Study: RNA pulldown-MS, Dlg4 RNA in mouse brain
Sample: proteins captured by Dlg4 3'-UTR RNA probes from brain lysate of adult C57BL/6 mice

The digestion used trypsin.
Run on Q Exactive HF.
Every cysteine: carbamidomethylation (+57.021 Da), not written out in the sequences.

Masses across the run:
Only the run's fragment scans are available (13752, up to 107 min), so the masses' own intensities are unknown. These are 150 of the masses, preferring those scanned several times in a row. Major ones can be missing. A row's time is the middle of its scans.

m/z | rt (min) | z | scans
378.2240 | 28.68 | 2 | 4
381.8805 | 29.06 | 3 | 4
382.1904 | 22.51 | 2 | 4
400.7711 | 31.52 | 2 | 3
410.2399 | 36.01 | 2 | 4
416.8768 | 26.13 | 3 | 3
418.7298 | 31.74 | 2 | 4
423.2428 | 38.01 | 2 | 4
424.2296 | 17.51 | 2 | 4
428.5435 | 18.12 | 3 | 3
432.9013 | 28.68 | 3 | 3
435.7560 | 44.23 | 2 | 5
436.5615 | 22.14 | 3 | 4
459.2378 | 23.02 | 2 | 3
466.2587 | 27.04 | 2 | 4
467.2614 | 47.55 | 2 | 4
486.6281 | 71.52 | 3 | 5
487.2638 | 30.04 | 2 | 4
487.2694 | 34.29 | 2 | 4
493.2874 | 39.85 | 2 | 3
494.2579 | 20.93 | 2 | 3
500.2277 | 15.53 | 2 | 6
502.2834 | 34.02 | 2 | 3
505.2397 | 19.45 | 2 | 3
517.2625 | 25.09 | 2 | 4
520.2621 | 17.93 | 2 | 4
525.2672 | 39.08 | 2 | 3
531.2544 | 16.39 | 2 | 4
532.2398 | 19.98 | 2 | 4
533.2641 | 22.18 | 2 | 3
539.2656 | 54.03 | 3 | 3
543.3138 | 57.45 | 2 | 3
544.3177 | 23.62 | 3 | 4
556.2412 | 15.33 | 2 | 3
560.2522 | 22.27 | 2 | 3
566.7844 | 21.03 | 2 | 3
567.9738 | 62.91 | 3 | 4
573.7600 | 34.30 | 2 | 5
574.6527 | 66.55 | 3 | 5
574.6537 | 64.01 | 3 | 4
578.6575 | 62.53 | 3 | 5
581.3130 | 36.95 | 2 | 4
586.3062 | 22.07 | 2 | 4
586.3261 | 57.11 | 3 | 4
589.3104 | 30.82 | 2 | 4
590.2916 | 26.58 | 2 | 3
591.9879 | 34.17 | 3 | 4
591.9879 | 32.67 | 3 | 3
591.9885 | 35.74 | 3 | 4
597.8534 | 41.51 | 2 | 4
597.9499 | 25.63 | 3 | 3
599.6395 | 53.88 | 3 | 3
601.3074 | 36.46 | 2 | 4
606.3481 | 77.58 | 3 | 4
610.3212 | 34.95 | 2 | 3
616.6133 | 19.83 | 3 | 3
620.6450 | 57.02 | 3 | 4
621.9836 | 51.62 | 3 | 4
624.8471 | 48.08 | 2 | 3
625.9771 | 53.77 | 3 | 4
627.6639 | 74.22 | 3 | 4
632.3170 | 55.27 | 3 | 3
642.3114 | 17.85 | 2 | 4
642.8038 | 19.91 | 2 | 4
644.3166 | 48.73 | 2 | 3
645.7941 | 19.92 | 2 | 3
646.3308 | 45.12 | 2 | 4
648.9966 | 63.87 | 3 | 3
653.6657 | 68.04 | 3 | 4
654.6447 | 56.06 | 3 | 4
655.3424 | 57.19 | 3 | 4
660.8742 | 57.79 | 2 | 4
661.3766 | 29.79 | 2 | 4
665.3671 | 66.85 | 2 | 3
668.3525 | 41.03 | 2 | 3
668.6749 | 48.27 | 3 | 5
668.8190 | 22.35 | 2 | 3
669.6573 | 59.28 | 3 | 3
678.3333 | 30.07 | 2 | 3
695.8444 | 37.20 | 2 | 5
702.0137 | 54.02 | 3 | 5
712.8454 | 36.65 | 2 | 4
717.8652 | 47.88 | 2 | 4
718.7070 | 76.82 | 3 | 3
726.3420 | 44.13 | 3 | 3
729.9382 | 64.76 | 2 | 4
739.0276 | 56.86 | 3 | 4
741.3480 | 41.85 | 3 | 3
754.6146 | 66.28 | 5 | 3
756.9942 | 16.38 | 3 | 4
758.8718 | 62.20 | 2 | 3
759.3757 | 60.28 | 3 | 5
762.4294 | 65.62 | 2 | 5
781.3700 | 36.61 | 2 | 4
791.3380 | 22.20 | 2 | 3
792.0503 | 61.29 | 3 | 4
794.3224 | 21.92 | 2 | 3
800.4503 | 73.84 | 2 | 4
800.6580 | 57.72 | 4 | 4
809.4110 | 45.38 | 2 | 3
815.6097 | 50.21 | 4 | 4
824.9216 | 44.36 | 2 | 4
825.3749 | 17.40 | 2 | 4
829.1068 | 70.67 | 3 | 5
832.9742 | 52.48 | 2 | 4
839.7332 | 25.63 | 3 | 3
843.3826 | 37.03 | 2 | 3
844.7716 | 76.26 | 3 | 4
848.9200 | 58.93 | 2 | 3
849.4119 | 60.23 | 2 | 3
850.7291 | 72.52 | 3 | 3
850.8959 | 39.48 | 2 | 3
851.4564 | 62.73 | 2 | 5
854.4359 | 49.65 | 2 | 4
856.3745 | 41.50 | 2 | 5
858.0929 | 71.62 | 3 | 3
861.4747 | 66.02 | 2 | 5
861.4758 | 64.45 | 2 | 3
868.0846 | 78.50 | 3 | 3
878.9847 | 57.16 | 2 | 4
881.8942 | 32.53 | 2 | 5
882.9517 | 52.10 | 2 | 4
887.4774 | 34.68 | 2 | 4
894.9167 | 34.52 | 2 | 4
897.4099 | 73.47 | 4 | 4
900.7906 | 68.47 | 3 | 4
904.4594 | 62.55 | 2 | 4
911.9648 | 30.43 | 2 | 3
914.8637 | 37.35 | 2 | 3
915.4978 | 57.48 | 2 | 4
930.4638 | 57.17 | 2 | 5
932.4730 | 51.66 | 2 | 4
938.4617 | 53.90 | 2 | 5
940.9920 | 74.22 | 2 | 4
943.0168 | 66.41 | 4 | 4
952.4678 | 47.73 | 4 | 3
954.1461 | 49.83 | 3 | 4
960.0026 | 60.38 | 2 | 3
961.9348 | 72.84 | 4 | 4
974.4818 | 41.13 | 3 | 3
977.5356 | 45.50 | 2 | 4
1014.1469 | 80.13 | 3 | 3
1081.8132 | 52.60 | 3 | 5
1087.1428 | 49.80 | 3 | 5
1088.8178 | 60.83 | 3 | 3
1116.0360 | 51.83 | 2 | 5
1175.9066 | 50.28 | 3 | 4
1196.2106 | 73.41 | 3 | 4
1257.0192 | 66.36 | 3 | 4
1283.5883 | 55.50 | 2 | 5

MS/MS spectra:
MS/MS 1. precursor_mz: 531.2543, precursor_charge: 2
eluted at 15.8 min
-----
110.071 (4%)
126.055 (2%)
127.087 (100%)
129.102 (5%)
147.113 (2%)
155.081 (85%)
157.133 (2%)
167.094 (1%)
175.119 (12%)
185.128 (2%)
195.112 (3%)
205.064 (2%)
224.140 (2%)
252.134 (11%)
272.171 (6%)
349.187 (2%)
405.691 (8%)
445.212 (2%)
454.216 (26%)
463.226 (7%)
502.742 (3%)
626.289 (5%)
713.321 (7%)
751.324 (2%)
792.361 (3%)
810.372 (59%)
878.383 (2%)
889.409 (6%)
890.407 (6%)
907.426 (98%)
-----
Top candidate: GPPPSYGGSSR 0.99
Protein: RNA-binding motif protein, X chromosome (Rbmx, Q9WV02) (or a close relative)
Peak annotations: 127.087 (a2), 155.081 (b2), 175.119 (y1), 195.112 (internal-PP), 224.140 (a3), 252.134 (b3), 349.187 (b4), 405.691 (y8^2), 445.212 (y5-H2O), 454.216 (y9^2), 463.226 (y5), 502.742 (y10^2), 626.289 (y6), 713.321 (b8), 792.361 (y8-H2O), 810.372 (y8), 889.409 (y9-H2O), 890.407 (y9-NH3), 907.426 (y9)

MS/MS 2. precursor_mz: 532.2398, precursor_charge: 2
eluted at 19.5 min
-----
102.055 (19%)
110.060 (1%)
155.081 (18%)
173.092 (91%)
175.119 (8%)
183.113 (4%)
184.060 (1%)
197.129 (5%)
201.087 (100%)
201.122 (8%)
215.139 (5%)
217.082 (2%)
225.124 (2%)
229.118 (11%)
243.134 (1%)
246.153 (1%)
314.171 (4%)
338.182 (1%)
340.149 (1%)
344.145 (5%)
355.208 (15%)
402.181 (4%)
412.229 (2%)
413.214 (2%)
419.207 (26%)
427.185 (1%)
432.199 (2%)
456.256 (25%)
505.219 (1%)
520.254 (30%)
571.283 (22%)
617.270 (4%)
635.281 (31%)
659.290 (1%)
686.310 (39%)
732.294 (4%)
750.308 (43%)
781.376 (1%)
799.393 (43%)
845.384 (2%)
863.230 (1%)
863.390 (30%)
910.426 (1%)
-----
Top candidate: AELDDTPM[Oxidation]R 0.99
Protein: Splicing factor, proline- and glutamine-rich (Sfpq, Q8VIJ6)
Peak annotations: 102.055 (E immonium), 173.092 (a2), 175.119 (y1), 201.087 (b2), 201.122 (internal-LD-CO), 215.139 (internal-EL-CO), 217.082 (internal-DT), 225.124 (internal-EL-H2O), 229.118 (internal-LD), 243.134 (internal-EL), 314.171 (b3), 344.145 (internal-LDD), 355.208 (y3-CH4SO), 402.181 (y3-NH3), 419.207 (y3), 432.199 (y7^2), 456.256 (y4-CH4SO), 520.254 (y4), 571.283 (y5-CH4SO), 617.270 (y5-H2O), 635.281 (y5), 686.310 (y6-CH4SO), 732.294 (y6-H2O), 750.308 (y6), 799.393 (y7-CH4SO), 845.384 (y7-H2O), 863.390 (y7)

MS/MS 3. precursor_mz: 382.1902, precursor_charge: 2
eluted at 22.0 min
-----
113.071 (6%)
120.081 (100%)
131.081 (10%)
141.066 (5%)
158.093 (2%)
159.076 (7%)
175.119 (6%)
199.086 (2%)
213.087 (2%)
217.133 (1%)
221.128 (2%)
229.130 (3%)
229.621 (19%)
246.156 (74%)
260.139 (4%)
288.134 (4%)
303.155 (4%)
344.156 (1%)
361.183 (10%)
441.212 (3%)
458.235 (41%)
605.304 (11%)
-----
Top candidate: GTFPDAR 0.99
Protein: Non-POU domain-containing octamer-binding protein (Nono, Q99K48)
Peak annotations: 120.081 (F immonium), 131.081 (a2), 141.066 (b2-H2O), 158.093 (y1-NH3), 159.076 (b2), 175.119 (y1), 213.087 (internal-PD), 229.130 (y2-NH3), 229.621 (y4^2), 246.156 (y2), 288.134 (b3-H2O), 303.155 (y5^2), 344.156 (y3-NH3), 361.183 (y3), 441.212 (y4-NH3), 458.235 (y4), 605.304 (y5)

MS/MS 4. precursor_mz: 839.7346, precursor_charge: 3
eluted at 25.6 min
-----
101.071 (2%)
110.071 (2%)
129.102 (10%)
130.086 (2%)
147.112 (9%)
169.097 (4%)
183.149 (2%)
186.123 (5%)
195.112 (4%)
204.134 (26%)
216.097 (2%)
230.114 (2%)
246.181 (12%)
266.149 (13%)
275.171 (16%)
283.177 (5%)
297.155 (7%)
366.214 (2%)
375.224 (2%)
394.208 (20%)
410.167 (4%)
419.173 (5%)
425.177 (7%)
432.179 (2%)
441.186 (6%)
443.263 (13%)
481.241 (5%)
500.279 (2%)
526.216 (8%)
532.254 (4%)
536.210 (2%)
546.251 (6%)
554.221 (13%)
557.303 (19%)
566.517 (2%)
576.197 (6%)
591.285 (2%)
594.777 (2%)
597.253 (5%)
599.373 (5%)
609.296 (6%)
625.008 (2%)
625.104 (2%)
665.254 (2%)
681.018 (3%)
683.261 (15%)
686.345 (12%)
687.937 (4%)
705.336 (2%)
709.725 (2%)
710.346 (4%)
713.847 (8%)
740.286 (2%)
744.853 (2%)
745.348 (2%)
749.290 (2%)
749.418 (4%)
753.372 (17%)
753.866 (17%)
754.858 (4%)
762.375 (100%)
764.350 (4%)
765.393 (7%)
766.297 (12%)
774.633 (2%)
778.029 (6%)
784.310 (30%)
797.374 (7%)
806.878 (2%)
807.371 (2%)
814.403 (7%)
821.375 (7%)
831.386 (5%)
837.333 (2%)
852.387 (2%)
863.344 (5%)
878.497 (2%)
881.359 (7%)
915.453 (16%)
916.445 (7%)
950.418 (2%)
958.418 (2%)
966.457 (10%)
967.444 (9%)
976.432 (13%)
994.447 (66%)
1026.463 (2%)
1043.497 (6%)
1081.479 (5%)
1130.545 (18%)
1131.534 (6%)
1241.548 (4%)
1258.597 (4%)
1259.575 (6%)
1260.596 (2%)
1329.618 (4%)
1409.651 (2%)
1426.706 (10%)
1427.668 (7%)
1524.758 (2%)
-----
Top candidate: TEGHEETPLPPAQSQTQEGGPAAGK 0.99
Protein: Microtubule-associated protein 6 (Map6, Q7TSJ2)
Peak annotations: 101.071 (Q immonium), 110.071 (H immonium), 129.102 (y1-H2O), 130.086 (y1-NH3), 147.112 (y1), 169.097 (internal-PA), 186.123 (y2-H2O), 195.112 (internal-PP), 204.134 (y2), 216.097 (internal-QS), 230.114 (internal-QT), 266.149 (internal-PPA), 275.171 (y3), 297.155 (internal-PAQ), 394.208 (internal-PPAQ), 425.177 (b4), 432.179 (b8-H2O^2), 441.186 (b8^2), 443.263 (y5), 481.241 (internal-PPAQS), 500.279 (y6), 536.210 (b5-H2O), 546.251 (b10^2), 554.221 (b5), 557.303 (y7), 594.777 (b11^2), 609.296 (internal-PPAQSQ), 665.254 (b6-H2O), 683.261 (b6), 686.345 (y8), 705.336 (y15-NH3^2), 713.847 (y15^2), 753.372 (y16-H2O^2), 753.866 (y16-NH3^2), 762.375 (y16^2), 766.297 (b7-H2O), 784.310 (b7), 797.374 (y9-NH3), 814.403 (y9), 852.387 (b16^2), 863.344 (b8-H2O), 881.359 (b8), 915.453 (y10), 976.432 (b9-H2O), 994.447 (b9), 1043.497 (y11), 1130.545 (y12), 1258.597 (y13), 1259.575 (b12), 1409.651 (y15-NH3), 1426.706 (y15)

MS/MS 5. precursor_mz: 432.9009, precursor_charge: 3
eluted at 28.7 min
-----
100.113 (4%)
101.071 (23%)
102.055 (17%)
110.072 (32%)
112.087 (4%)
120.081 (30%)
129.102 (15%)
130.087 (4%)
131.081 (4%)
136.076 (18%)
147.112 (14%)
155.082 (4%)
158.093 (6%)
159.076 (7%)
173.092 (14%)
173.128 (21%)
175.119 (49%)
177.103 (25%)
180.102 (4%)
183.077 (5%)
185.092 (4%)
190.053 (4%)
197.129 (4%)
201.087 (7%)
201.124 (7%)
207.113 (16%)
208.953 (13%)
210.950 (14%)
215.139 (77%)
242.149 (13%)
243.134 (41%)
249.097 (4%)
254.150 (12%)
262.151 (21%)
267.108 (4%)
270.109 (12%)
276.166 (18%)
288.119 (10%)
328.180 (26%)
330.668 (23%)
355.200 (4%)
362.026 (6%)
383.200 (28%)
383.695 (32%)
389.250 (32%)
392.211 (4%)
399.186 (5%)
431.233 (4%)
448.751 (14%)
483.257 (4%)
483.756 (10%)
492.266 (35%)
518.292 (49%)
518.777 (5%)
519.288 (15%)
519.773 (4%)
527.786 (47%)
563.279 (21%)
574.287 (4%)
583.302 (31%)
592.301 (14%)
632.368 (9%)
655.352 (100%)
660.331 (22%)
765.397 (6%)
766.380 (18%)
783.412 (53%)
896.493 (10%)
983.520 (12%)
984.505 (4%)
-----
Top candidate: IEASLQHEITR 0.99
Protein: Unconventional myosin-Va (Myo5a, Q99104)
Peak annotations: 101.071 (Q immonium), 102.055 (E immonium), 110.072 (H immonium), 112.087 (R-NH3 immonium), 131.081 (internal-AS-CO), 158.093 (y1-NH3), 159.076 (internal-AS), 173.092 (internal-EA-CO), 173.128 (internal-SL-CO), 175.119 (y1), 183.077 (internal-EA-H2O), 201.087 (internal-EA), 201.124 (internal-SL), 215.139 (a2), 242.149 (internal-LQ), 243.134 (b2), 249.097 (internal-HE-H2O), 267.108 (internal-HE), 270.109 (internal-EAS-H2O), 276.166 (y2), 288.119 (internal-EAS), 328.180 (y5^2), 383.200 (y6-H2O^2), 383.695 (y6-NH3^2), 389.250 (y3), 392.211 (y6^2), 448.751 (y7^2), 483.257 (y8-H2O^2), 483.756 (y8-NH3^2), 492.266 (y8^2), 518.292 (y4), 518.777 (y9-H2O^2), 527.786 (y9^2), 583.302 (y10-H2O^2), 592.301 (y10^2), 655.352 (y5), 765.397 (y6-H2O), 766.380 (y6-NH3), 783.412 (y6), 896.493 (y7), 983.520 (y8)

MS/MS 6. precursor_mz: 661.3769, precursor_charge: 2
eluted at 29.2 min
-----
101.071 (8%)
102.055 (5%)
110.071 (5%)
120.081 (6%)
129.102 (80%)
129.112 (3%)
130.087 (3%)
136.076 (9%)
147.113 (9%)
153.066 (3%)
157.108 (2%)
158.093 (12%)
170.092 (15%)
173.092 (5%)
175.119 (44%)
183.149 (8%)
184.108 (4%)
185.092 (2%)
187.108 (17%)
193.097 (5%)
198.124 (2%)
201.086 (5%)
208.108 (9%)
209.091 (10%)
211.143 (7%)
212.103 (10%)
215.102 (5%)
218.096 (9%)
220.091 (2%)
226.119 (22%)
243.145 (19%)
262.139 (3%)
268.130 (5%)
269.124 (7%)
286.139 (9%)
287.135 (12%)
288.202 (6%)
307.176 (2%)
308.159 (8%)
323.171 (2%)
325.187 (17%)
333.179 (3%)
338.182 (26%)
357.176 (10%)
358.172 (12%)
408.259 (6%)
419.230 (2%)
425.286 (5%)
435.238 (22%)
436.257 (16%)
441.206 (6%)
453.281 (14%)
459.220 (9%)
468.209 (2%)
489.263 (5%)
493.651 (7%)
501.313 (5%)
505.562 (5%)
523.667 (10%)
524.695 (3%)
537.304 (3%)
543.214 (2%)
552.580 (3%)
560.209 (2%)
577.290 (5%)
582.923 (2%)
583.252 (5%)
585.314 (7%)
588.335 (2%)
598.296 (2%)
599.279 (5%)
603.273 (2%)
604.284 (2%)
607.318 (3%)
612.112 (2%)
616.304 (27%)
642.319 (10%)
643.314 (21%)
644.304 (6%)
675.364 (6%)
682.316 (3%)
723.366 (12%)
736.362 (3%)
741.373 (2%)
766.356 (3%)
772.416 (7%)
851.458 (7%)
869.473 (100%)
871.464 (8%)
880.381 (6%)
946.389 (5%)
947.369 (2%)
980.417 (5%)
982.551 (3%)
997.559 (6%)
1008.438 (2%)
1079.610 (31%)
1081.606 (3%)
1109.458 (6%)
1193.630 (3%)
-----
Top candidate: KNPLPPSVGVADK 0.99
Protein: SERPINE1 mRNA-binding protein 1 (Serbp1, Q9CY58)
Peak annotations: 129.102 (y1-H2O), 130.087 (y1-NH3), 147.113 (y1), 226.119 (b2-NH3), 243.145 (b2), 262.139 (y2), 286.139 (internal-VAD), 323.171 (b3-NH3), 325.187 (internal-NPL), 333.179 (y3), 338.182 (y7^2), 425.286 (a4), 435.238 (y9^2), 436.257 (b4-NH3), 453.281 (b4), 489.263 (y5), 537.304 (internal-PPSVGV), 588.335 (y6), 675.364 (y7), 772.416 (y8), 851.458 (y9-H2O), 869.473 (y9), 982.551 (y10), 1079.610 (y11), 1193.630 (y12)

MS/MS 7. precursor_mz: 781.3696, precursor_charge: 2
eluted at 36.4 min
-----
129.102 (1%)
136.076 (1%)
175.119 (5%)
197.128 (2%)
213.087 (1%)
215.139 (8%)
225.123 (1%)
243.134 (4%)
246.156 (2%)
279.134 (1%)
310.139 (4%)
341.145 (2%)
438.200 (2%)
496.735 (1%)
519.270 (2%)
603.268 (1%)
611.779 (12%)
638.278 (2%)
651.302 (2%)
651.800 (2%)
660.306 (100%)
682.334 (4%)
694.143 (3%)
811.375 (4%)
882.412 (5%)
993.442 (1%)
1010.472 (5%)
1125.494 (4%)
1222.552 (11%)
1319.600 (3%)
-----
Top candidate: ELPPDQAEYCIAR 0.99
Protein: Alpha-actinin-1 (Actn1, Q7TPR4) (or a close relative)
Peak annotations: 136.076 (Y immonium), 175.119 (y1), 213.087 (internal-PD), 215.139 (a2), 225.123 (b2-H2O), 243.134 (b2), 246.156 (y2), 310.139 (internal-PPD), 341.145 (internal-PDQ), 438.200 (internal-PPDQ), 496.735 (y8-H2O^2), 519.270 (y4), 603.268 (y10-NH3^2), 611.779 (y10^2), 638.278 (internal-PPDQAE), 651.302 (y11-H2O^2), 651.800 (y11-H2O^2 13C), 660.306 (y11^2), 682.334 (y5), 811.375 (y6), 882.412 (y7), 993.442 (y8-NH3), 1010.472 (y8), 1125.494 (y9), 1222.552 (y10), 1319.600 (y11)

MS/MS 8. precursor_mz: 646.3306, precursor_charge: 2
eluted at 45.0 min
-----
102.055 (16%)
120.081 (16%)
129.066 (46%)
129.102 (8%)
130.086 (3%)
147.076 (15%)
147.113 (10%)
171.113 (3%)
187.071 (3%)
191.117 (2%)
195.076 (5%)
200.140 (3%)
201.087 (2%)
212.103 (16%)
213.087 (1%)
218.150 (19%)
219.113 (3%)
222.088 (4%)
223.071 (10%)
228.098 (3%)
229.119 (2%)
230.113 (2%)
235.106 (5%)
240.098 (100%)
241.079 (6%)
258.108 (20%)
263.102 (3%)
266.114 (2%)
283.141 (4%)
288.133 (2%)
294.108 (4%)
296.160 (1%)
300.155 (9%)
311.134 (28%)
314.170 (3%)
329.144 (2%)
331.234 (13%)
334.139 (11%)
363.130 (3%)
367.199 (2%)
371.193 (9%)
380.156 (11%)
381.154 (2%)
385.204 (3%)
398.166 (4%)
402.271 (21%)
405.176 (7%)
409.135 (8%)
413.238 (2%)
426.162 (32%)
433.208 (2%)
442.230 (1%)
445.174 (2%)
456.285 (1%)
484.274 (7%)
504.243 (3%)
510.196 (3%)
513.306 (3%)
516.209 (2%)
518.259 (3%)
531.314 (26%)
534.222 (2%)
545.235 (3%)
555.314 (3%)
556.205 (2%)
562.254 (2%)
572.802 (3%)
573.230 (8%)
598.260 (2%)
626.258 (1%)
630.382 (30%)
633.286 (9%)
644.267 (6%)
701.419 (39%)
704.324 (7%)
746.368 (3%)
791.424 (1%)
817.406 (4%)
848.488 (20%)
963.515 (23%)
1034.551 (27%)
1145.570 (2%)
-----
Top candidate: EQADFAVEALAK 0.99
Protein: Myosin-10 (Myh10, Q61879)
Peak annotations: 102.055 (a1), 120.081 (F immonium), 129.102 (y1-H2O), 130.086 (y1-NH3), 147.113 (y1), 171.113 (internal-AV), 187.071 (internal-AD), 191.117 (internal-FA-CO), 200.140 (y2-H2O), 201.087 (internal-EA), 218.150 (y2), 219.113 (internal-FA), 229.119 (internal-VE), 230.113 (a2), 235.106 (internal-DF-CO), 240.098 (b2-H2O), 241.079 (b2-NH3), 258.108 (b2), 263.102 (internal-DF), 296.160 (internal-EAL-H2O), 300.155 (internal-AVE), 311.134 (b3-H2O), 314.170 (internal-EAL), 329.144 (b3), 331.234 (y3), 334.139 (internal-ADF), 371.193 (internal-AVEA), 402.271 (y4), 405.176 (internal-ADFA), 413.238 (internal-VEAL), 426.162 (b4-H2O), 433.208 (internal-DFAV), 513.306 (y5-H2O), 531.314 (y5), 572.802 (y11-H2O^2), 573.230 (b5-H2O), 630.382 (y6), 644.267 (b6-H2O), 701.419 (y7), 848.488 (y8), 963.515 (y9), 1034.551 (y10)

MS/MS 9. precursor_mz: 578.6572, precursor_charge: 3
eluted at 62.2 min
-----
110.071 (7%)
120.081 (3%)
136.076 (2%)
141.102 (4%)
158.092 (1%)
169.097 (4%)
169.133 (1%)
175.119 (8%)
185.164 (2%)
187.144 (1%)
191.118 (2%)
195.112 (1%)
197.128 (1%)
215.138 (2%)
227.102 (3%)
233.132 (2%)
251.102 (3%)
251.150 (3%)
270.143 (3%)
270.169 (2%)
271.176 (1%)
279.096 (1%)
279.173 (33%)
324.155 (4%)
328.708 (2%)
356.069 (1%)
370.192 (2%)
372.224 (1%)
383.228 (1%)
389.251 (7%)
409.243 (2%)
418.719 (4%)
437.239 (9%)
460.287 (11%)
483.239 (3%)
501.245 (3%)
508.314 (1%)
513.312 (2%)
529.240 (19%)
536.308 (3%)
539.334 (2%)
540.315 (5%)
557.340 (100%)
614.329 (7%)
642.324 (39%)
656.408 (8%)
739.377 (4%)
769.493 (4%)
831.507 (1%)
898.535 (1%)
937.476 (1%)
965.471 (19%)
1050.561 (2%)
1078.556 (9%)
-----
Top candidate: DYLHLPPEIVPATLR 0.99
Protein: Small ribosomal subunit protein eS10 (Rps10, P63325)
Peak annotations: 110.071 (H immonium), 136.076 (Y immonium), 141.102 (internal-PA-CO), 158.092 (y1-NH3), 169.097 (internal-PA), 169.133 (internal-VP-CO), 175.119 (y1), 187.144 (internal-TL-CO), 195.112 (internal-PP), 197.128 (internal-VP), 215.138 (internal-TL), 227.102 (internal-PE), 251.102 (a2), 251.150 (internal-LH), 270.143 (internal-PAT), 270.169 (y5-H2O^2), 271.176 (y2-NH3), 279.096 (b2), 279.173 (y5^2), 324.155 (internal-PPE), 328.708 (y6^2), 370.192 (b6^2), 372.224 (y3-NH3), 383.228 (internal-PATL), 389.251 (y3), 418.719 (b7^2), 437.239 (internal-LPPE), 460.287 (y4), 483.239 (b8^2), 501.245 (a4), 529.240 (b4), 536.308 (internal-PPEIV), 539.334 (y5-H2O), 540.315 (y5-NH3), 557.340 (y5), 614.329 (a5), 642.324 (b5), 656.408 (y6), 739.377 (b6), 769.493 (y7), 898.535 (y8), 937.476 (a8), 965.471 (b8), 1050.561 (a9), 1078.556 (b9)

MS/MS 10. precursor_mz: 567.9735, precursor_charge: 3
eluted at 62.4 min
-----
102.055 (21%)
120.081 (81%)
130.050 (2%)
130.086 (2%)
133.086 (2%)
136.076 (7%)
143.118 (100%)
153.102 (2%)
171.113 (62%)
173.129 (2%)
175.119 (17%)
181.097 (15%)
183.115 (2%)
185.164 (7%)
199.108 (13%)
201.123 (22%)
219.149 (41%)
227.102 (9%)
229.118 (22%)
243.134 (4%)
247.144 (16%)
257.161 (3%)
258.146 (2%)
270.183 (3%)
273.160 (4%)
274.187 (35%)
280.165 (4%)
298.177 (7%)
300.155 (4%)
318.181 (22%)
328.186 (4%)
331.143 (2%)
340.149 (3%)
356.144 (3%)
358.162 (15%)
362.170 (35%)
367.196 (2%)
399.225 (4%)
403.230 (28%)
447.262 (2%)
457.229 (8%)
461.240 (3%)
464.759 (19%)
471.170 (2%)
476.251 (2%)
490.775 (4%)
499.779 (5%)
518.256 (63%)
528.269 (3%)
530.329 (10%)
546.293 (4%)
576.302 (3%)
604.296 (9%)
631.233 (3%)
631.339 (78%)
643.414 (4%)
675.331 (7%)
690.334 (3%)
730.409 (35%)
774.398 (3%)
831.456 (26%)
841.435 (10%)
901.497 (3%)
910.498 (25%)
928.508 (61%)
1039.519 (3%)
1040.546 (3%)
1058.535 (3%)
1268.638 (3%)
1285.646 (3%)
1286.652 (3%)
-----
Top candidate: AVFVDLEPTVIDEVR 0.99
Protein: Tubulin alpha-1A chain (Tuba1a, P68369) (or a close relative)
Peak annotations: 102.055 (E immonium), 120.081 (F immonium), 143.118 (a2), 153.102 (b2-H2O), 171.113 (b2), 173.129 (internal-TV-CO), 175.119 (y1), 181.097 (internal-PT-H2O), 183.115 (internal-TV-H2O), 199.108 (internal-PT), 201.123 (internal-TV), 219.149 (internal-VF-CO), 227.102 (internal-EP), 229.118 (internal-DL), 243.134 (internal-LE), 247.144 (internal-VF), 257.161 (y2-NH3), 274.187 (y2), 280.165 (internal-PTV-H2O), 298.177 (internal-PTV), 318.181 (b3), 328.186 (internal-VDL), 340.149 (internal-DLE-H2O), 358.162 (internal-DLE), 362.170 (internal-FVD), 403.230 (y3), 457.229 (internal-VDLE), 461.240 (internal-VFVD), 464.759 (y8^2), 518.256 (y4), 631.339 (y5), 730.409 (y6), 774.398 (b7), 831.456 (y7), 910.498 (y8-H2O), 928.508 (y8), 1268.638 (y11-NH3)

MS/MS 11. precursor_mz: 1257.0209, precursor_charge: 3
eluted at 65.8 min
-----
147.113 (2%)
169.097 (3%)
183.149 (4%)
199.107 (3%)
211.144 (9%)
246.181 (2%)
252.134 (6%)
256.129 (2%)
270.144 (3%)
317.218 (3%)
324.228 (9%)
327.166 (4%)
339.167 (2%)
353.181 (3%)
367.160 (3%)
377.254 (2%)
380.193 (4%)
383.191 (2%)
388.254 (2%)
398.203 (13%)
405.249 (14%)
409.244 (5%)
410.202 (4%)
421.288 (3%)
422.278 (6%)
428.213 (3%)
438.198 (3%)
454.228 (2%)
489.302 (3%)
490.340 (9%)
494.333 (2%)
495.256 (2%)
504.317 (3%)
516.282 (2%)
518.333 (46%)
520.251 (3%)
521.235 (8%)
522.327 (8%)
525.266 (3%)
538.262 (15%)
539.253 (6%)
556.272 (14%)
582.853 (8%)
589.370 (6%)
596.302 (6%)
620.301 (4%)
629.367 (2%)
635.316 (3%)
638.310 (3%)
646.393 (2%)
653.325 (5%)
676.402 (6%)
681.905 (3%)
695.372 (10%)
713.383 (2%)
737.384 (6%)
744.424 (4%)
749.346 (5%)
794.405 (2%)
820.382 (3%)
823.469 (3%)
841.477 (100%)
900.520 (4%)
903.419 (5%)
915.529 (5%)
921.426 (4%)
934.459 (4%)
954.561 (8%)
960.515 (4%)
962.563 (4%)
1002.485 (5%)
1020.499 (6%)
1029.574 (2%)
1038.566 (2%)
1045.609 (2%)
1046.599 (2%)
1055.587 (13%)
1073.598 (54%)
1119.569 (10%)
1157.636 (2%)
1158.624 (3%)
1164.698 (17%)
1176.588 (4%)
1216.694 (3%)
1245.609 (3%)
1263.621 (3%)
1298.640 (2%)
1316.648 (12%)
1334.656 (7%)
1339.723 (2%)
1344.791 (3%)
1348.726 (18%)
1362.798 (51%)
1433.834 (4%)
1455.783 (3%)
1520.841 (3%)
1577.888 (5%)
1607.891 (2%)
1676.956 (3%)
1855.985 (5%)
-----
Top candidate: ASPATQPPPLLPPSTPGPDATVVGSAPTPLLPPSATAAVK 0.99
Protein: KH domain-containing, RNA-binding, signal transduction-associated protein 1 (Khdrbs1, Q60749)
Peak annotations: 147.113 (y1), 169.097 (internal-PA), 183.149 (internal-PL-CO), 199.107 (internal-TP), 211.144 (internal-PL), 246.181 (y2), 252.134 (internal-PGP), 256.129 (b3), 270.144 (internal-PAT), 317.218 (y3), 324.228 (internal-PLL), 327.166 (b4), 353.181 (internal-TPGP), 367.160 (internal-PGPD), 383.191 (internal-PPST), 388.254 (y4), 398.203 (internal-PATQ), 405.249 (internal-PPPL), 409.244 (internal-PTPL), 410.202 (b5-H2O), 428.213 (b5), 438.198 (internal-PGPDA), 454.228 (internal-PPSAT), 489.302 (y5), 495.256 (internal-PATQP), 518.333 (internal-PPPLL), 522.327 (internal-PTPLL), 525.266 (internal-PPSATA), 538.262 (b6-H2O), 556.272 (b6), 582.853 (y12^2), 629.367 (y7-H2O), 635.316 (b7-H2O), 653.325 (b7), 681.905 (y14^2), 744.424 (y8), 823.469 (y9-H2O), 841.477 (y9), 954.561 (y10), 960.515 (b10), 1045.609 (a11), 1055.587 (b11-H2O), 1073.598 (b11), 1157.636 (y25^2), 1164.698 (y12), 1339.723 (y29-H2O^2), 1344.791 (y14-H2O), 1348.726 (y29^2), 1362.798 (y14), 1433.834 (y15), 1455.783 (b15), 1577.888 (y17), 1676.956 (y18)

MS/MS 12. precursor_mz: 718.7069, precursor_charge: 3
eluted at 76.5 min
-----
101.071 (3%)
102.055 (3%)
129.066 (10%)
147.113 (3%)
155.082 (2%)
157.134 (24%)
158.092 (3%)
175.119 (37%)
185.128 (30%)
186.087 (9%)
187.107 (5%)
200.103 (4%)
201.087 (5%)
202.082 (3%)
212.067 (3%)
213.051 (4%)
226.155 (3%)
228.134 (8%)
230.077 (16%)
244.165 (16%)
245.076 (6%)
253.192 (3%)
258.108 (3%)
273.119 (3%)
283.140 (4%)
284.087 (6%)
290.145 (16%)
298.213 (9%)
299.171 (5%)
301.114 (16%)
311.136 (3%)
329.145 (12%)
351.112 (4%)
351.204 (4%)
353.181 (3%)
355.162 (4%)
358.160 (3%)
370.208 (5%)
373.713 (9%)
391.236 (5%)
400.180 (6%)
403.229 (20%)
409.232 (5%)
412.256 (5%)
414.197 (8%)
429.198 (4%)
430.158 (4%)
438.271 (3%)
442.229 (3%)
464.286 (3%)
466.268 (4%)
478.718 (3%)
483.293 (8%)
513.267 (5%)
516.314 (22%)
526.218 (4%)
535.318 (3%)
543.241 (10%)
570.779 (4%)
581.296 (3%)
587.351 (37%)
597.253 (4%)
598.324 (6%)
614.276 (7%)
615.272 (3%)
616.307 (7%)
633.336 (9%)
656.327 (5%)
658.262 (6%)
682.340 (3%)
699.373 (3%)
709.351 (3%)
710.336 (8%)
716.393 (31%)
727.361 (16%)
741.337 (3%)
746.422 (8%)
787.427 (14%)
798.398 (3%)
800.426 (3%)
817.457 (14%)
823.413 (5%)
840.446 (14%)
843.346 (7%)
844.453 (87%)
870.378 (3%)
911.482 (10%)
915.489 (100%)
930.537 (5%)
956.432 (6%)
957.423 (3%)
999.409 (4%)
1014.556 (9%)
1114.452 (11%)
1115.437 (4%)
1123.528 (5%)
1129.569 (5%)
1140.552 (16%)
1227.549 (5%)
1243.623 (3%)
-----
Top candidate: ALINADELANDVAGAEALLDR 0.99
Protein: Spectrin alpha chain, non-erythrocytic 1 (Sptan1, P16546)
Peak annotations: 101.071 (internal-AG-CO), 102.055 (E immonium), 129.066 (internal-AG), 157.134 (a2), 158.092 (y1-NH3), 175.119 (y1), 185.128 (b2), 186.087 (internal-NA), 200.103 (internal-AGA), 201.087 (internal-AE), 202.082 (internal-ND-CO), 228.134 (internal-IN), 230.077 (internal-ND), 245.076 (internal-DE), 258.108 (internal-GAE), 273.119 (y2-NH3), 290.145 (y2), 298.213 (b3), 299.171 (internal-INA), 301.114 (internal-NAD), 329.145 (internal-NDV), 358.160 (internal-DEL), 400.180 (internal-ANDV), 403.229 (y3), 412.256 (b4), 414.197 (internal-INAD), 429.198 (internal-ADEL), 430.158 (internal-NADE), 466.268 (b5-NH3), 483.293 (b5), 516.314 (y4), 581.296 (b6-NH3), 587.351 (y5), 598.324 (b6), 699.373 (y6-NH3), 709.351 (b7-H2O), 710.336 (b7-NH3), 716.393 (y6), 727.361 (b7), 787.427 (y7), 823.413 (b8-NH3), 840.446 (b8), 844.453 (y8), 911.482 (b9), 915.489 (y9), 1014.556 (y10), 1123.528 (b11-NH3), 1140.552 (b11), 1243.623 (y12)

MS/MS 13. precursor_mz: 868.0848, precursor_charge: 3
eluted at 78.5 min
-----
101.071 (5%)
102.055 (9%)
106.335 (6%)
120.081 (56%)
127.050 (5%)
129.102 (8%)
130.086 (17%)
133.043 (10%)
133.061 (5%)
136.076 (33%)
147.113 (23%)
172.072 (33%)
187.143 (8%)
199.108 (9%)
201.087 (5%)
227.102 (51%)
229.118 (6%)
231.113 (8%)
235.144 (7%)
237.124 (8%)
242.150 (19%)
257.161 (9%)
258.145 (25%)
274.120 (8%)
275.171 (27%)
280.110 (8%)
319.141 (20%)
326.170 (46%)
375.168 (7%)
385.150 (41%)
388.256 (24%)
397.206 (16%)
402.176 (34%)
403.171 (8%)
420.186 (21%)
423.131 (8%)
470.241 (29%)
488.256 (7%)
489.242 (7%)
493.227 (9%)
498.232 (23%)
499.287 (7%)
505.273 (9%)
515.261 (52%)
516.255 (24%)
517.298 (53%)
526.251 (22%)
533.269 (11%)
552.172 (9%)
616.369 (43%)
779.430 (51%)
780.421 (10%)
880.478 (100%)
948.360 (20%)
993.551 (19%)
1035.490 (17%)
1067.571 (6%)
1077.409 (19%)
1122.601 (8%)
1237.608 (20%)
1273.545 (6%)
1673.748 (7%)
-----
Top candidate: GNFTLPEVAECFDEITYVELQK 0.99
Protein: Heterogeneous nuclear ribonucleoprotein U (Hnrnpu, Q8VEK3)
Peak annotations: 101.071 (Q immonium), 102.055 (E immonium), 120.081 (F immonium), 129.102 (y1-H2O), 130.086 (y1-NH3), 133.043 (C(cam) immonium), 136.076 (Y immonium), 147.113 (y1), 172.072 (b2), 199.108 (internal-PE-CO), 201.087 (internal-AE), 227.102 (internal-PE), 229.118 (internal-EV), 242.150 (internal-LQ), 257.161 (y2-H2O), 258.145 (y2-NH3), 275.171 (y2), 319.141 (b3), 326.170 (internal-PEV), 388.256 (y3), 397.206 (internal-PEVA), 402.176 (b4-H2O), 420.186 (b4), 423.131 (internal-CFD), 493.227 (internal-TYVE), 499.287 (y4-H2O), 505.273 (a5), 515.261 (b5-H2O), 517.298 (y4), 526.251 (internal-PEVAE), 533.269 (b5), 552.172 (internal-ECFD), 616.369 (y5), 779.430 (y6), 880.478 (y7), 993.551 (y8), 1035.490 (y17^2), 1122.601 (y9), 1673.748 (y13)

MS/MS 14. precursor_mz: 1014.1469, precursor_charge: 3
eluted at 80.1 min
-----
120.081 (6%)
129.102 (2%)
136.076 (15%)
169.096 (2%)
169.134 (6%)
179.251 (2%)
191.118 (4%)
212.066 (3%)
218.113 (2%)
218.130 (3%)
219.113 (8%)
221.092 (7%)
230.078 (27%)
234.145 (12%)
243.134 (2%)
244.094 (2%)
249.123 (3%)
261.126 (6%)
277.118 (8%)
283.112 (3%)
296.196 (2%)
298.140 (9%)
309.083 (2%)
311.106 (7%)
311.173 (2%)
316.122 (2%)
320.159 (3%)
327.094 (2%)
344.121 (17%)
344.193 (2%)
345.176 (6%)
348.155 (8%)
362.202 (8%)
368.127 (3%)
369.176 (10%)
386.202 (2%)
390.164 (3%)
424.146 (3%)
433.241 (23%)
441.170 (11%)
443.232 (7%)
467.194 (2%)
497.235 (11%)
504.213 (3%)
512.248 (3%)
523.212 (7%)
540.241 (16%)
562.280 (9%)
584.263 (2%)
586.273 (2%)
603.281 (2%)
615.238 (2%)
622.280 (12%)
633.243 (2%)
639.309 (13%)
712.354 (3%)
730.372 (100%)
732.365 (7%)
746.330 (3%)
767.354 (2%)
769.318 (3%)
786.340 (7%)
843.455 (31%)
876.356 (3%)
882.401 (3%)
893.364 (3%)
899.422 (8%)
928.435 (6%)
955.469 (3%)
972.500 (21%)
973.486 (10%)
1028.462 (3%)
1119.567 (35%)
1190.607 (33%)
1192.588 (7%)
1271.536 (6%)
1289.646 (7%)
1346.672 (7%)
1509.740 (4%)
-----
Top candidate: DNNPVVM[Oxidation]LENELM[Oxidation]YGVAFELPAEAQSK 0.99
Protein: Pyruvate dehydrogenase E1 component subunit beta, mitochondrial (Pdhb, Q9D051)
Peak annotations: 120.081 (F immonium), 129.102 (y1-H2O), 136.076 (Y immonium), 169.096 (internal-PA), 191.118 (internal-AF-CO), 212.066 (b2-H2O), 219.113 (internal-AF), 221.092 (internal-YG), 230.078 (b2), 234.145 (y2), 243.134 (internal-LE), 244.094 (internal-EN), 249.123 (internal-FE-CO), 261.126 (internal-M[Oxidation]L), 277.118 (internal-FE), 283.112 (internal-M[Oxidation]Y-CO), 296.196 (internal-PVV), 298.140 (internal-PAE), 311.106 (internal-M[Oxidation]Y), 311.173 (internal-NPV), 316.122 (a3), 320.159 (internal-YGV), 327.094 (b3-NH3), 344.121 (b3), 344.193 (y3-H2O), 345.176 (y3-NH3), 348.155 (internal-AFE), 362.202 (y3), 368.127 (internal-M[Oxidation]YG), 369.176 (internal-PAEA), 424.146 (b4-NH3), 433.241 (y4), 441.170 (b4), 443.232 (internal-PVVM[Oxidation]), 467.194 (internal-M[Oxidation]YGV), 497.235 (internal-PAEAQ), 504.213 (internal-M[Oxidation]LEN), 512.248 (a5), 523.212 (b5-NH3), 540.241 (b5), 562.280 (y5), 584.263 (internal-PAEAQS), 622.280 (b6-NH3), 639.309 (b6), 712.354 (y7-H2O), 730.372 (y7), 769.318 (b7-NH3), 786.340 (b7), 843.455 (y8), 882.401 (b8-NH3), 899.422 (b8), 955.469 (y9-NH3), 972.500 (y9), 1028.462 (b9), 1119.567 (y10), 1190.607 (y11), 1271.536 (b11), 1346.672 (y13), 1509.740 (y14)

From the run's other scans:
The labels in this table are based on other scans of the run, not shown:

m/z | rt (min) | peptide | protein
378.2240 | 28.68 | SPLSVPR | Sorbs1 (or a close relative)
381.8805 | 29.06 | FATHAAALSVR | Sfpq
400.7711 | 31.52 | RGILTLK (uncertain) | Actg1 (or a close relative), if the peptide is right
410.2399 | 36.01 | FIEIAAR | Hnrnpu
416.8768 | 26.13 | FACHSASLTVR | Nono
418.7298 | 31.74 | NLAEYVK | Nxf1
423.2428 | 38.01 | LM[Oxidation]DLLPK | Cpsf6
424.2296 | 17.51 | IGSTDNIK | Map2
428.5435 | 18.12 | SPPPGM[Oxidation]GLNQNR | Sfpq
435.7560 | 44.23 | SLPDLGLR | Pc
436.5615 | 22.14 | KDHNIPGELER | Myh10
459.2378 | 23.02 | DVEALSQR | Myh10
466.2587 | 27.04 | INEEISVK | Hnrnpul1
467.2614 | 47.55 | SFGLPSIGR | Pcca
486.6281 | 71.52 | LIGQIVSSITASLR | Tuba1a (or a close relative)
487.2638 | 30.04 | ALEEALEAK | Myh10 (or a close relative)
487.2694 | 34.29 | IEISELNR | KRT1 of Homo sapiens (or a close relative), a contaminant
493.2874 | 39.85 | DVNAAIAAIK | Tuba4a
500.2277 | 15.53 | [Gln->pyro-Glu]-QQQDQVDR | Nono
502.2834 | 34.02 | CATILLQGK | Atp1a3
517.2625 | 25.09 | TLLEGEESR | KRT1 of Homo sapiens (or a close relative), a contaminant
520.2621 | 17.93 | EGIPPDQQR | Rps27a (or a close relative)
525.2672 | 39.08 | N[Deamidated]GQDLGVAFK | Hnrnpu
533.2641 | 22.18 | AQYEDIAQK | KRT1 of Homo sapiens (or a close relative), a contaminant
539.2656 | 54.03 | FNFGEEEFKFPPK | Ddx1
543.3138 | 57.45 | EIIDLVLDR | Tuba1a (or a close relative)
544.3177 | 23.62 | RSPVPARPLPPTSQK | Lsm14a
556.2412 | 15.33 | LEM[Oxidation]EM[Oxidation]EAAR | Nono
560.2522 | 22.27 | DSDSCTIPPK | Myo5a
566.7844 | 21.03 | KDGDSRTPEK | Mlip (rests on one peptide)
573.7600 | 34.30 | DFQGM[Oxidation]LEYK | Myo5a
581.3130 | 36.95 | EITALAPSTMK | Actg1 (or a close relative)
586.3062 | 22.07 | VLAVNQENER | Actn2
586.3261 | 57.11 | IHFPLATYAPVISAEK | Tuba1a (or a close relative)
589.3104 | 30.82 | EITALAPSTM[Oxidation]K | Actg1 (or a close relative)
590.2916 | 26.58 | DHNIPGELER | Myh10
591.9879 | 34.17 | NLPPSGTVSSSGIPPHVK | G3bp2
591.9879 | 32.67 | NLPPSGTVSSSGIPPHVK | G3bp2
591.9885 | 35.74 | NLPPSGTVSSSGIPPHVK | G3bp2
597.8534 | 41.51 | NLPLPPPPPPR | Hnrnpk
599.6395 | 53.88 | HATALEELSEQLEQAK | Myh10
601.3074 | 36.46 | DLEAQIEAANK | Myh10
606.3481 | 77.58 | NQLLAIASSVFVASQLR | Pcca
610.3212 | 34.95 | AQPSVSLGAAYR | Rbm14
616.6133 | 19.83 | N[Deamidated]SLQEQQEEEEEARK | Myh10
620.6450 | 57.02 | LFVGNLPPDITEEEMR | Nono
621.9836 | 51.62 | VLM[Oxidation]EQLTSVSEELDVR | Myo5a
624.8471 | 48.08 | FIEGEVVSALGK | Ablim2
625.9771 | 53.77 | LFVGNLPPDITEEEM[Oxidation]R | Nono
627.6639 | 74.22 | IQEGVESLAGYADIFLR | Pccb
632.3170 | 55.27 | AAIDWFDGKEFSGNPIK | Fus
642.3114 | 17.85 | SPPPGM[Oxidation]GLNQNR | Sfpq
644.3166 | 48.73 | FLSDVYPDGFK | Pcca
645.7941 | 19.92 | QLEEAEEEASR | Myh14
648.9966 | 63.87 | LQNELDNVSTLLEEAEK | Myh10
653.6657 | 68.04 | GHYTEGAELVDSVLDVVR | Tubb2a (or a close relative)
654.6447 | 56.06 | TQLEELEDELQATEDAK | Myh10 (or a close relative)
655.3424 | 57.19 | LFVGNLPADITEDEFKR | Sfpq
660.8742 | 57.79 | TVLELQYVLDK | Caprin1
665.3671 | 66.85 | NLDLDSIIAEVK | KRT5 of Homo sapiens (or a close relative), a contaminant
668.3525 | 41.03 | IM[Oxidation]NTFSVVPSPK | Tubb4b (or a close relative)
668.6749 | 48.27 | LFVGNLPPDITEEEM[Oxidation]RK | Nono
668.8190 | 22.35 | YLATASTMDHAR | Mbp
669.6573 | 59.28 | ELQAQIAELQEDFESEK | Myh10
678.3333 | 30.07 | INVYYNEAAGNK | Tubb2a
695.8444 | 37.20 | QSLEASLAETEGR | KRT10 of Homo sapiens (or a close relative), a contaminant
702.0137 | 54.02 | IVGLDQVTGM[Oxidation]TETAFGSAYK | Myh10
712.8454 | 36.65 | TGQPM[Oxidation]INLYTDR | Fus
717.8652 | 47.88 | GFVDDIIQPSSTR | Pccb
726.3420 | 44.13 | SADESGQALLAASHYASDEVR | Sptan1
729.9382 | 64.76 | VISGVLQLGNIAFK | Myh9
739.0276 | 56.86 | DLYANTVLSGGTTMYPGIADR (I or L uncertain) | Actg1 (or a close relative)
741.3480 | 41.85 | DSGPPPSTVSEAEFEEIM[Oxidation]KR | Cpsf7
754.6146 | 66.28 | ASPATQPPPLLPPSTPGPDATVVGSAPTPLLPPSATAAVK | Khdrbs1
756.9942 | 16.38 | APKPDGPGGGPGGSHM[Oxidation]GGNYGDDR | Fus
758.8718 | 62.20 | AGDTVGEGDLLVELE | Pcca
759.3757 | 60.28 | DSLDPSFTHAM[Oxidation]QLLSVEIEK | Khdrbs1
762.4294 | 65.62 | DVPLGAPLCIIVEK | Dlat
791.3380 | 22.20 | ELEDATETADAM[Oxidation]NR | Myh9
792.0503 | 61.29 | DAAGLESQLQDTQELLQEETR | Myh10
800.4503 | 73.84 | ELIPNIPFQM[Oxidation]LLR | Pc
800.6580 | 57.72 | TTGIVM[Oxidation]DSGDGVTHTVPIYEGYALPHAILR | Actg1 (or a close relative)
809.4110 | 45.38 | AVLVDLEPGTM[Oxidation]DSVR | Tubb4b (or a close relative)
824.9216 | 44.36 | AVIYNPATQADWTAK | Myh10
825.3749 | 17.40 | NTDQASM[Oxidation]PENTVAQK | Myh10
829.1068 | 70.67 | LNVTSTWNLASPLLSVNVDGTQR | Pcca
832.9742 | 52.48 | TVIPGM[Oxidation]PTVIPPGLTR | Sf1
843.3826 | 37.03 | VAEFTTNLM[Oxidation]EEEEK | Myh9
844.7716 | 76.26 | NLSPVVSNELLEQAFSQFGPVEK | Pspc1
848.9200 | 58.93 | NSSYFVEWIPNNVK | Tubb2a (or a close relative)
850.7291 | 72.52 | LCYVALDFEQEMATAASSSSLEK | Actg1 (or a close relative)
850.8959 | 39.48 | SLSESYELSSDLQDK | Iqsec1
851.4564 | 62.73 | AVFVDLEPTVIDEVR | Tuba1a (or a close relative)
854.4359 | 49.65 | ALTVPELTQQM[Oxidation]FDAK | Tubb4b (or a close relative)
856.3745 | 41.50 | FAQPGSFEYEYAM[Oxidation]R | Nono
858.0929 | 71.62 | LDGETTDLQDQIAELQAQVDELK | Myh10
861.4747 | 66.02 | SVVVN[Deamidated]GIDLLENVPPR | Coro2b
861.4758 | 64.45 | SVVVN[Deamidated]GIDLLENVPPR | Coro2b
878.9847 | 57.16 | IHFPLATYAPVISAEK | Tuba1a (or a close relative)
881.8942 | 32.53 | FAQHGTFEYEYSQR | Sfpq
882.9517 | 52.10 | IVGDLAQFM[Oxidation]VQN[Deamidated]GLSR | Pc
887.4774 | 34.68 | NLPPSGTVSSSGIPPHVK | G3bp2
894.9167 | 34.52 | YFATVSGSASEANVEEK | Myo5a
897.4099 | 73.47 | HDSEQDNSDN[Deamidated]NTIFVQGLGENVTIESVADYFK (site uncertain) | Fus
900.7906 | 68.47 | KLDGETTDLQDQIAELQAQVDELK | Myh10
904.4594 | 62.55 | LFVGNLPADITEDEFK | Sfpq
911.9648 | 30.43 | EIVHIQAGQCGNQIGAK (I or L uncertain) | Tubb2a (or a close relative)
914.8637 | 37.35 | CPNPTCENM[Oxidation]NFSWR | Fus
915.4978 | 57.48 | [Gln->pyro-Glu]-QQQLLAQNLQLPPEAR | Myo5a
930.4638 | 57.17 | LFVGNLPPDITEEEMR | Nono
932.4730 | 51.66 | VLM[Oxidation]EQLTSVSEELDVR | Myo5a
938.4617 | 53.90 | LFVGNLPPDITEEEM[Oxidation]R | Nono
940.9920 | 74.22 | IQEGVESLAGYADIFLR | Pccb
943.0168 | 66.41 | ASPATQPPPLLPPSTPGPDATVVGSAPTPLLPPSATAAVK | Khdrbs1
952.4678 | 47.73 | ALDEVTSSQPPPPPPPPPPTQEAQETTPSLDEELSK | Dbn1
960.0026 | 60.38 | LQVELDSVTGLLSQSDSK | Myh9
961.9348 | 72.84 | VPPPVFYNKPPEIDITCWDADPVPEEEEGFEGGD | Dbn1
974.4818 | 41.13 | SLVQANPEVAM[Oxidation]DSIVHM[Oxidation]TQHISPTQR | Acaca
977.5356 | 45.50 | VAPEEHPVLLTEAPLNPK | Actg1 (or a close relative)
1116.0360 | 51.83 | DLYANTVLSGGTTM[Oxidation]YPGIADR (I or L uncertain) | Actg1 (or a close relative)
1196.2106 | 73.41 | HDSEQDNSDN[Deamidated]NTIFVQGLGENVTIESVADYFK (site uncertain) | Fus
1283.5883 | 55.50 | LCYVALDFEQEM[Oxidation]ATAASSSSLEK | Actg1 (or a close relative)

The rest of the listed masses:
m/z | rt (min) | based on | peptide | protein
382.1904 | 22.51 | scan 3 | GTFPDAR | Nono
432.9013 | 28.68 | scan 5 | IEASLQHEITR | Myo5a
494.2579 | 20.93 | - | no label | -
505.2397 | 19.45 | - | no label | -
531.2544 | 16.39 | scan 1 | GPPPSYGGSSR | Rbmx (or a close relative)
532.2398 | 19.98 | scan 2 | AELDDTPM[Oxidation]R | Sfpq
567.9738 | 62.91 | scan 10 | AVFVDLEPTVIDEVR | Tuba1a (or a close relative)
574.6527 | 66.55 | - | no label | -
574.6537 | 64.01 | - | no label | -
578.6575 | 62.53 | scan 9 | DYLHLPPEIVPATLR | Rps10
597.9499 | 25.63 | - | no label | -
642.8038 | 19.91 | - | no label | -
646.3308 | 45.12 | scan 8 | EQADFAVEALAK | Myh10
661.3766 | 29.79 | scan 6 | KNPLPPSVGVADK | Serbp1
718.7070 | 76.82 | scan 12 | ALINADELANDVAGAEALLDR | Sptan1
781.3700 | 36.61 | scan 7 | ELPPDQAEYCIAR | Actn1 (or a close relative)
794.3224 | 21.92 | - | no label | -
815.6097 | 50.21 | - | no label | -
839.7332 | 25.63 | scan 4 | TEGHEETPLPPAQSQTQEGGPAAGK | Map6
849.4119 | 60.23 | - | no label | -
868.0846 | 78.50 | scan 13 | GNFTLPEVAECFDEITYVELQK | Hnrnpu
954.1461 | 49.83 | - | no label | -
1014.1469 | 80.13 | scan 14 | DNNPVVM[Oxidation]LENELM[Oxidation]YGVAFELPAEAQSK | Pdhb
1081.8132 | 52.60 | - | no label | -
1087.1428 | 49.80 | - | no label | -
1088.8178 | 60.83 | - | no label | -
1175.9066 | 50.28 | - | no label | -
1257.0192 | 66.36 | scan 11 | ASPATQPPPLLPPSTPGPDATVVGSAPTPLLPPSATAAVK | Khdrbs1

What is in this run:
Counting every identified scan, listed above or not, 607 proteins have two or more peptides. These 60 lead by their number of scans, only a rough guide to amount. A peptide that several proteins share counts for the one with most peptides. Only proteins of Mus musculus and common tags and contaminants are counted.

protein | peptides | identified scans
Myosin-10 (Myh10, Q61879) | 149 | 493
Actin, cytoplasmic 2 (Actg1, P63260) (or a close relative) | 31 | 384
Spectrin alpha chain, non-erythrocytic 1 (Sptan1, P16546) | 162 | 338
Unconventional myosin-Va (Myo5a, Q99104) | 118 | 311
Myosin-9 (Myh9, Q8VDD5) | 119 | 289
Spectrin beta chain, non-erythrocytic 1 (Sptbn1, Q62261) | 125 | 238
Splicing factor, proline- and glutamine-rich (Sfpq, Q8VIJ6) | 45 | 209
Acetyl-CoA carboxylase 1 (Acaca, Q5SWU9) | 107 | 198
Non-POU domain-containing octamer-binding protein (Nono, Q99K48) | 28 | 166
Pyruvate carboxylase, mitochondrial (Pc, Q05920) | 52 | 165
Ankyrin-2 (Ank2, Q8C8R3) | 110 | 153
Myosin-14 (Myh14, Q6URW6) | 91 | 146
Tubulin beta-2A chain (Tubb2a, Q7TMM9) | 25 | 142
Tubulin alpha-1A chain (Tuba1a, P68369) (or a close relative) | 24 | 125
Myelin basic protein (Mbp, P04370) | 12 | 125
RNA-binding protein FUS (Fus, P56959) | 13 | 113
Drebrin (Dbn1, Q9QXS6) | 35 | 110
Propionyl-CoA carboxylase alpha chain, mitochondrial (Pcca, Q91ZA3) | 43 | 108
Plectin (Plec, Q9QXS1) | 98 | 103
Unconventional myosin-XVIIIa (Myo18a, Q9JMH9) | 74 | 97
Alpha-actinin-1 (Actn1, Q7TPR4) | 50 | 93
Synapsin-1 (Syn1, O88935) | 29 | 83
Propionyl-CoA carboxylase beta chain, mitochondrial (Pccb, Q99MN9) | 27 | 81
Keratin, type II cytoskeletal 5 (Krt5, Q922U2), a common contaminant | 26 | 80
Unconventional myosin-VI (Myo6, Q64331) | 42 | 77
Sodium/potassium-transporting ATPase subunit alpha-3 (Atp1a3, Q6PIC6) | 41 | 77
Trypsin (P00761, Sus scrofa), a common contaminant | 4 | 77
Clathrin heavy chain 1 (Cltc, Q68FD5) | 54 | 75
Heterogeneous nuclear ribonucleoprotein U (Hnrnpu, Q8VEK3) | 32 | 75
Keratin, type I cytoskeletal 14 (KRT14, P02533, Homo sapiens), a common contaminant | 27 | 73
Ras GTPase-activating protein-binding protein 2 (G3bp2, P97379) | 23 | 73
Paraspeckle component 1 (Pspc1, Q8R326) | 22 | 73
Methylcrotonoyl-CoA carboxylase subunit alpha, mitochondrial (Mccc1, Q99MR8) | 34 | 72
KH domain-containing, RNA-binding, signal transduction-associated protein 1 (Khdrbs1, Q60749) | 16 | 72
Keratin, type II cytoskeletal 1 (KRT1, P04264, Homo sapiens), a common contaminant | 15 | 71
Methylcrotonoyl-CoA carboxylase beta chain, mitochondrial (Mccc2, Q3ULD5) | 30 | 69
Cytoplasmic dynein 1 heavy chain 1 (Dync1h1, Q9JHU4) | 63 | 67
Caprin-1 (Caprin1, Q60865) | 18 | 60
ATP-dependent RNA helicase DDX1 (Ddx1, Q91VR5) | 30 | 58
Neurabin-2 (Ppp1r9b, Q6R891) | 31 | 56
Protein LSM14 homolog A (Lsm14a, Q8K2F8) | 19 | 56
Heterogeneous nuclear ribonucleoprotein Q (Syncrip, Q7TMK9) | 24 | 55
Keratin, type I cytoskeletal 10 (KRT10, P13645, Homo sapiens), a common contaminant | 15 | 54
Zinc finger protein 638 (Znf638, Q61464) | 42 | 53
RNA-binding motif protein, X chromosome (Rbmx, Q9WV02) | 21 | 53
Microtubule-associated protein 2 (Map2, P20357) | 45 | 52
SERPINE1 mRNA-binding protein 1 (Serbp1, Q9CY58) | 23 | 52
Neurofilament medium polypeptide (Nefm, P08553) | 34 | 51
Signal-induced proliferation-associated 1-like protein 1 (Sipa1l1, Q8C0T5) | 42 | 50
YLP motif-containing protein 1 (Ylpm1, Q9R0I7) | 31 | 50
Heterogeneous nuclear ribonucleoprotein K (Hnrnpk, P61979) | 20 | 49
IQ motif and SEC7 domain-containing protein 1 (Iqsec1, Q8R0S2) | 36 | 48
Myosin phosphatase Rho-interacting protein (Mprip, P97434) | 36 | 48
Microtubule-associated protein 6 (Map6, Q7TSJ2) | 37 | 47
Vesicle-fusing ATPase (Nsf, P46460) | 33 | 46
Tropomodulin-2 (Tmod2, Q9JKK7) | 16 | 46
RNA-splicing ligase RtcB homolog (Rtcb, Q99LF4) | 25 | 43
Ubiquitin-associated protein 2-like (Ubap2l, Q80X50) | 22 | 43
Myosin regulatory light chain 12B (Myl12b, Q3THE2) | 8 | 42
Tubulin beta-4B chain (Tubb4b, P68372) | 8 | 41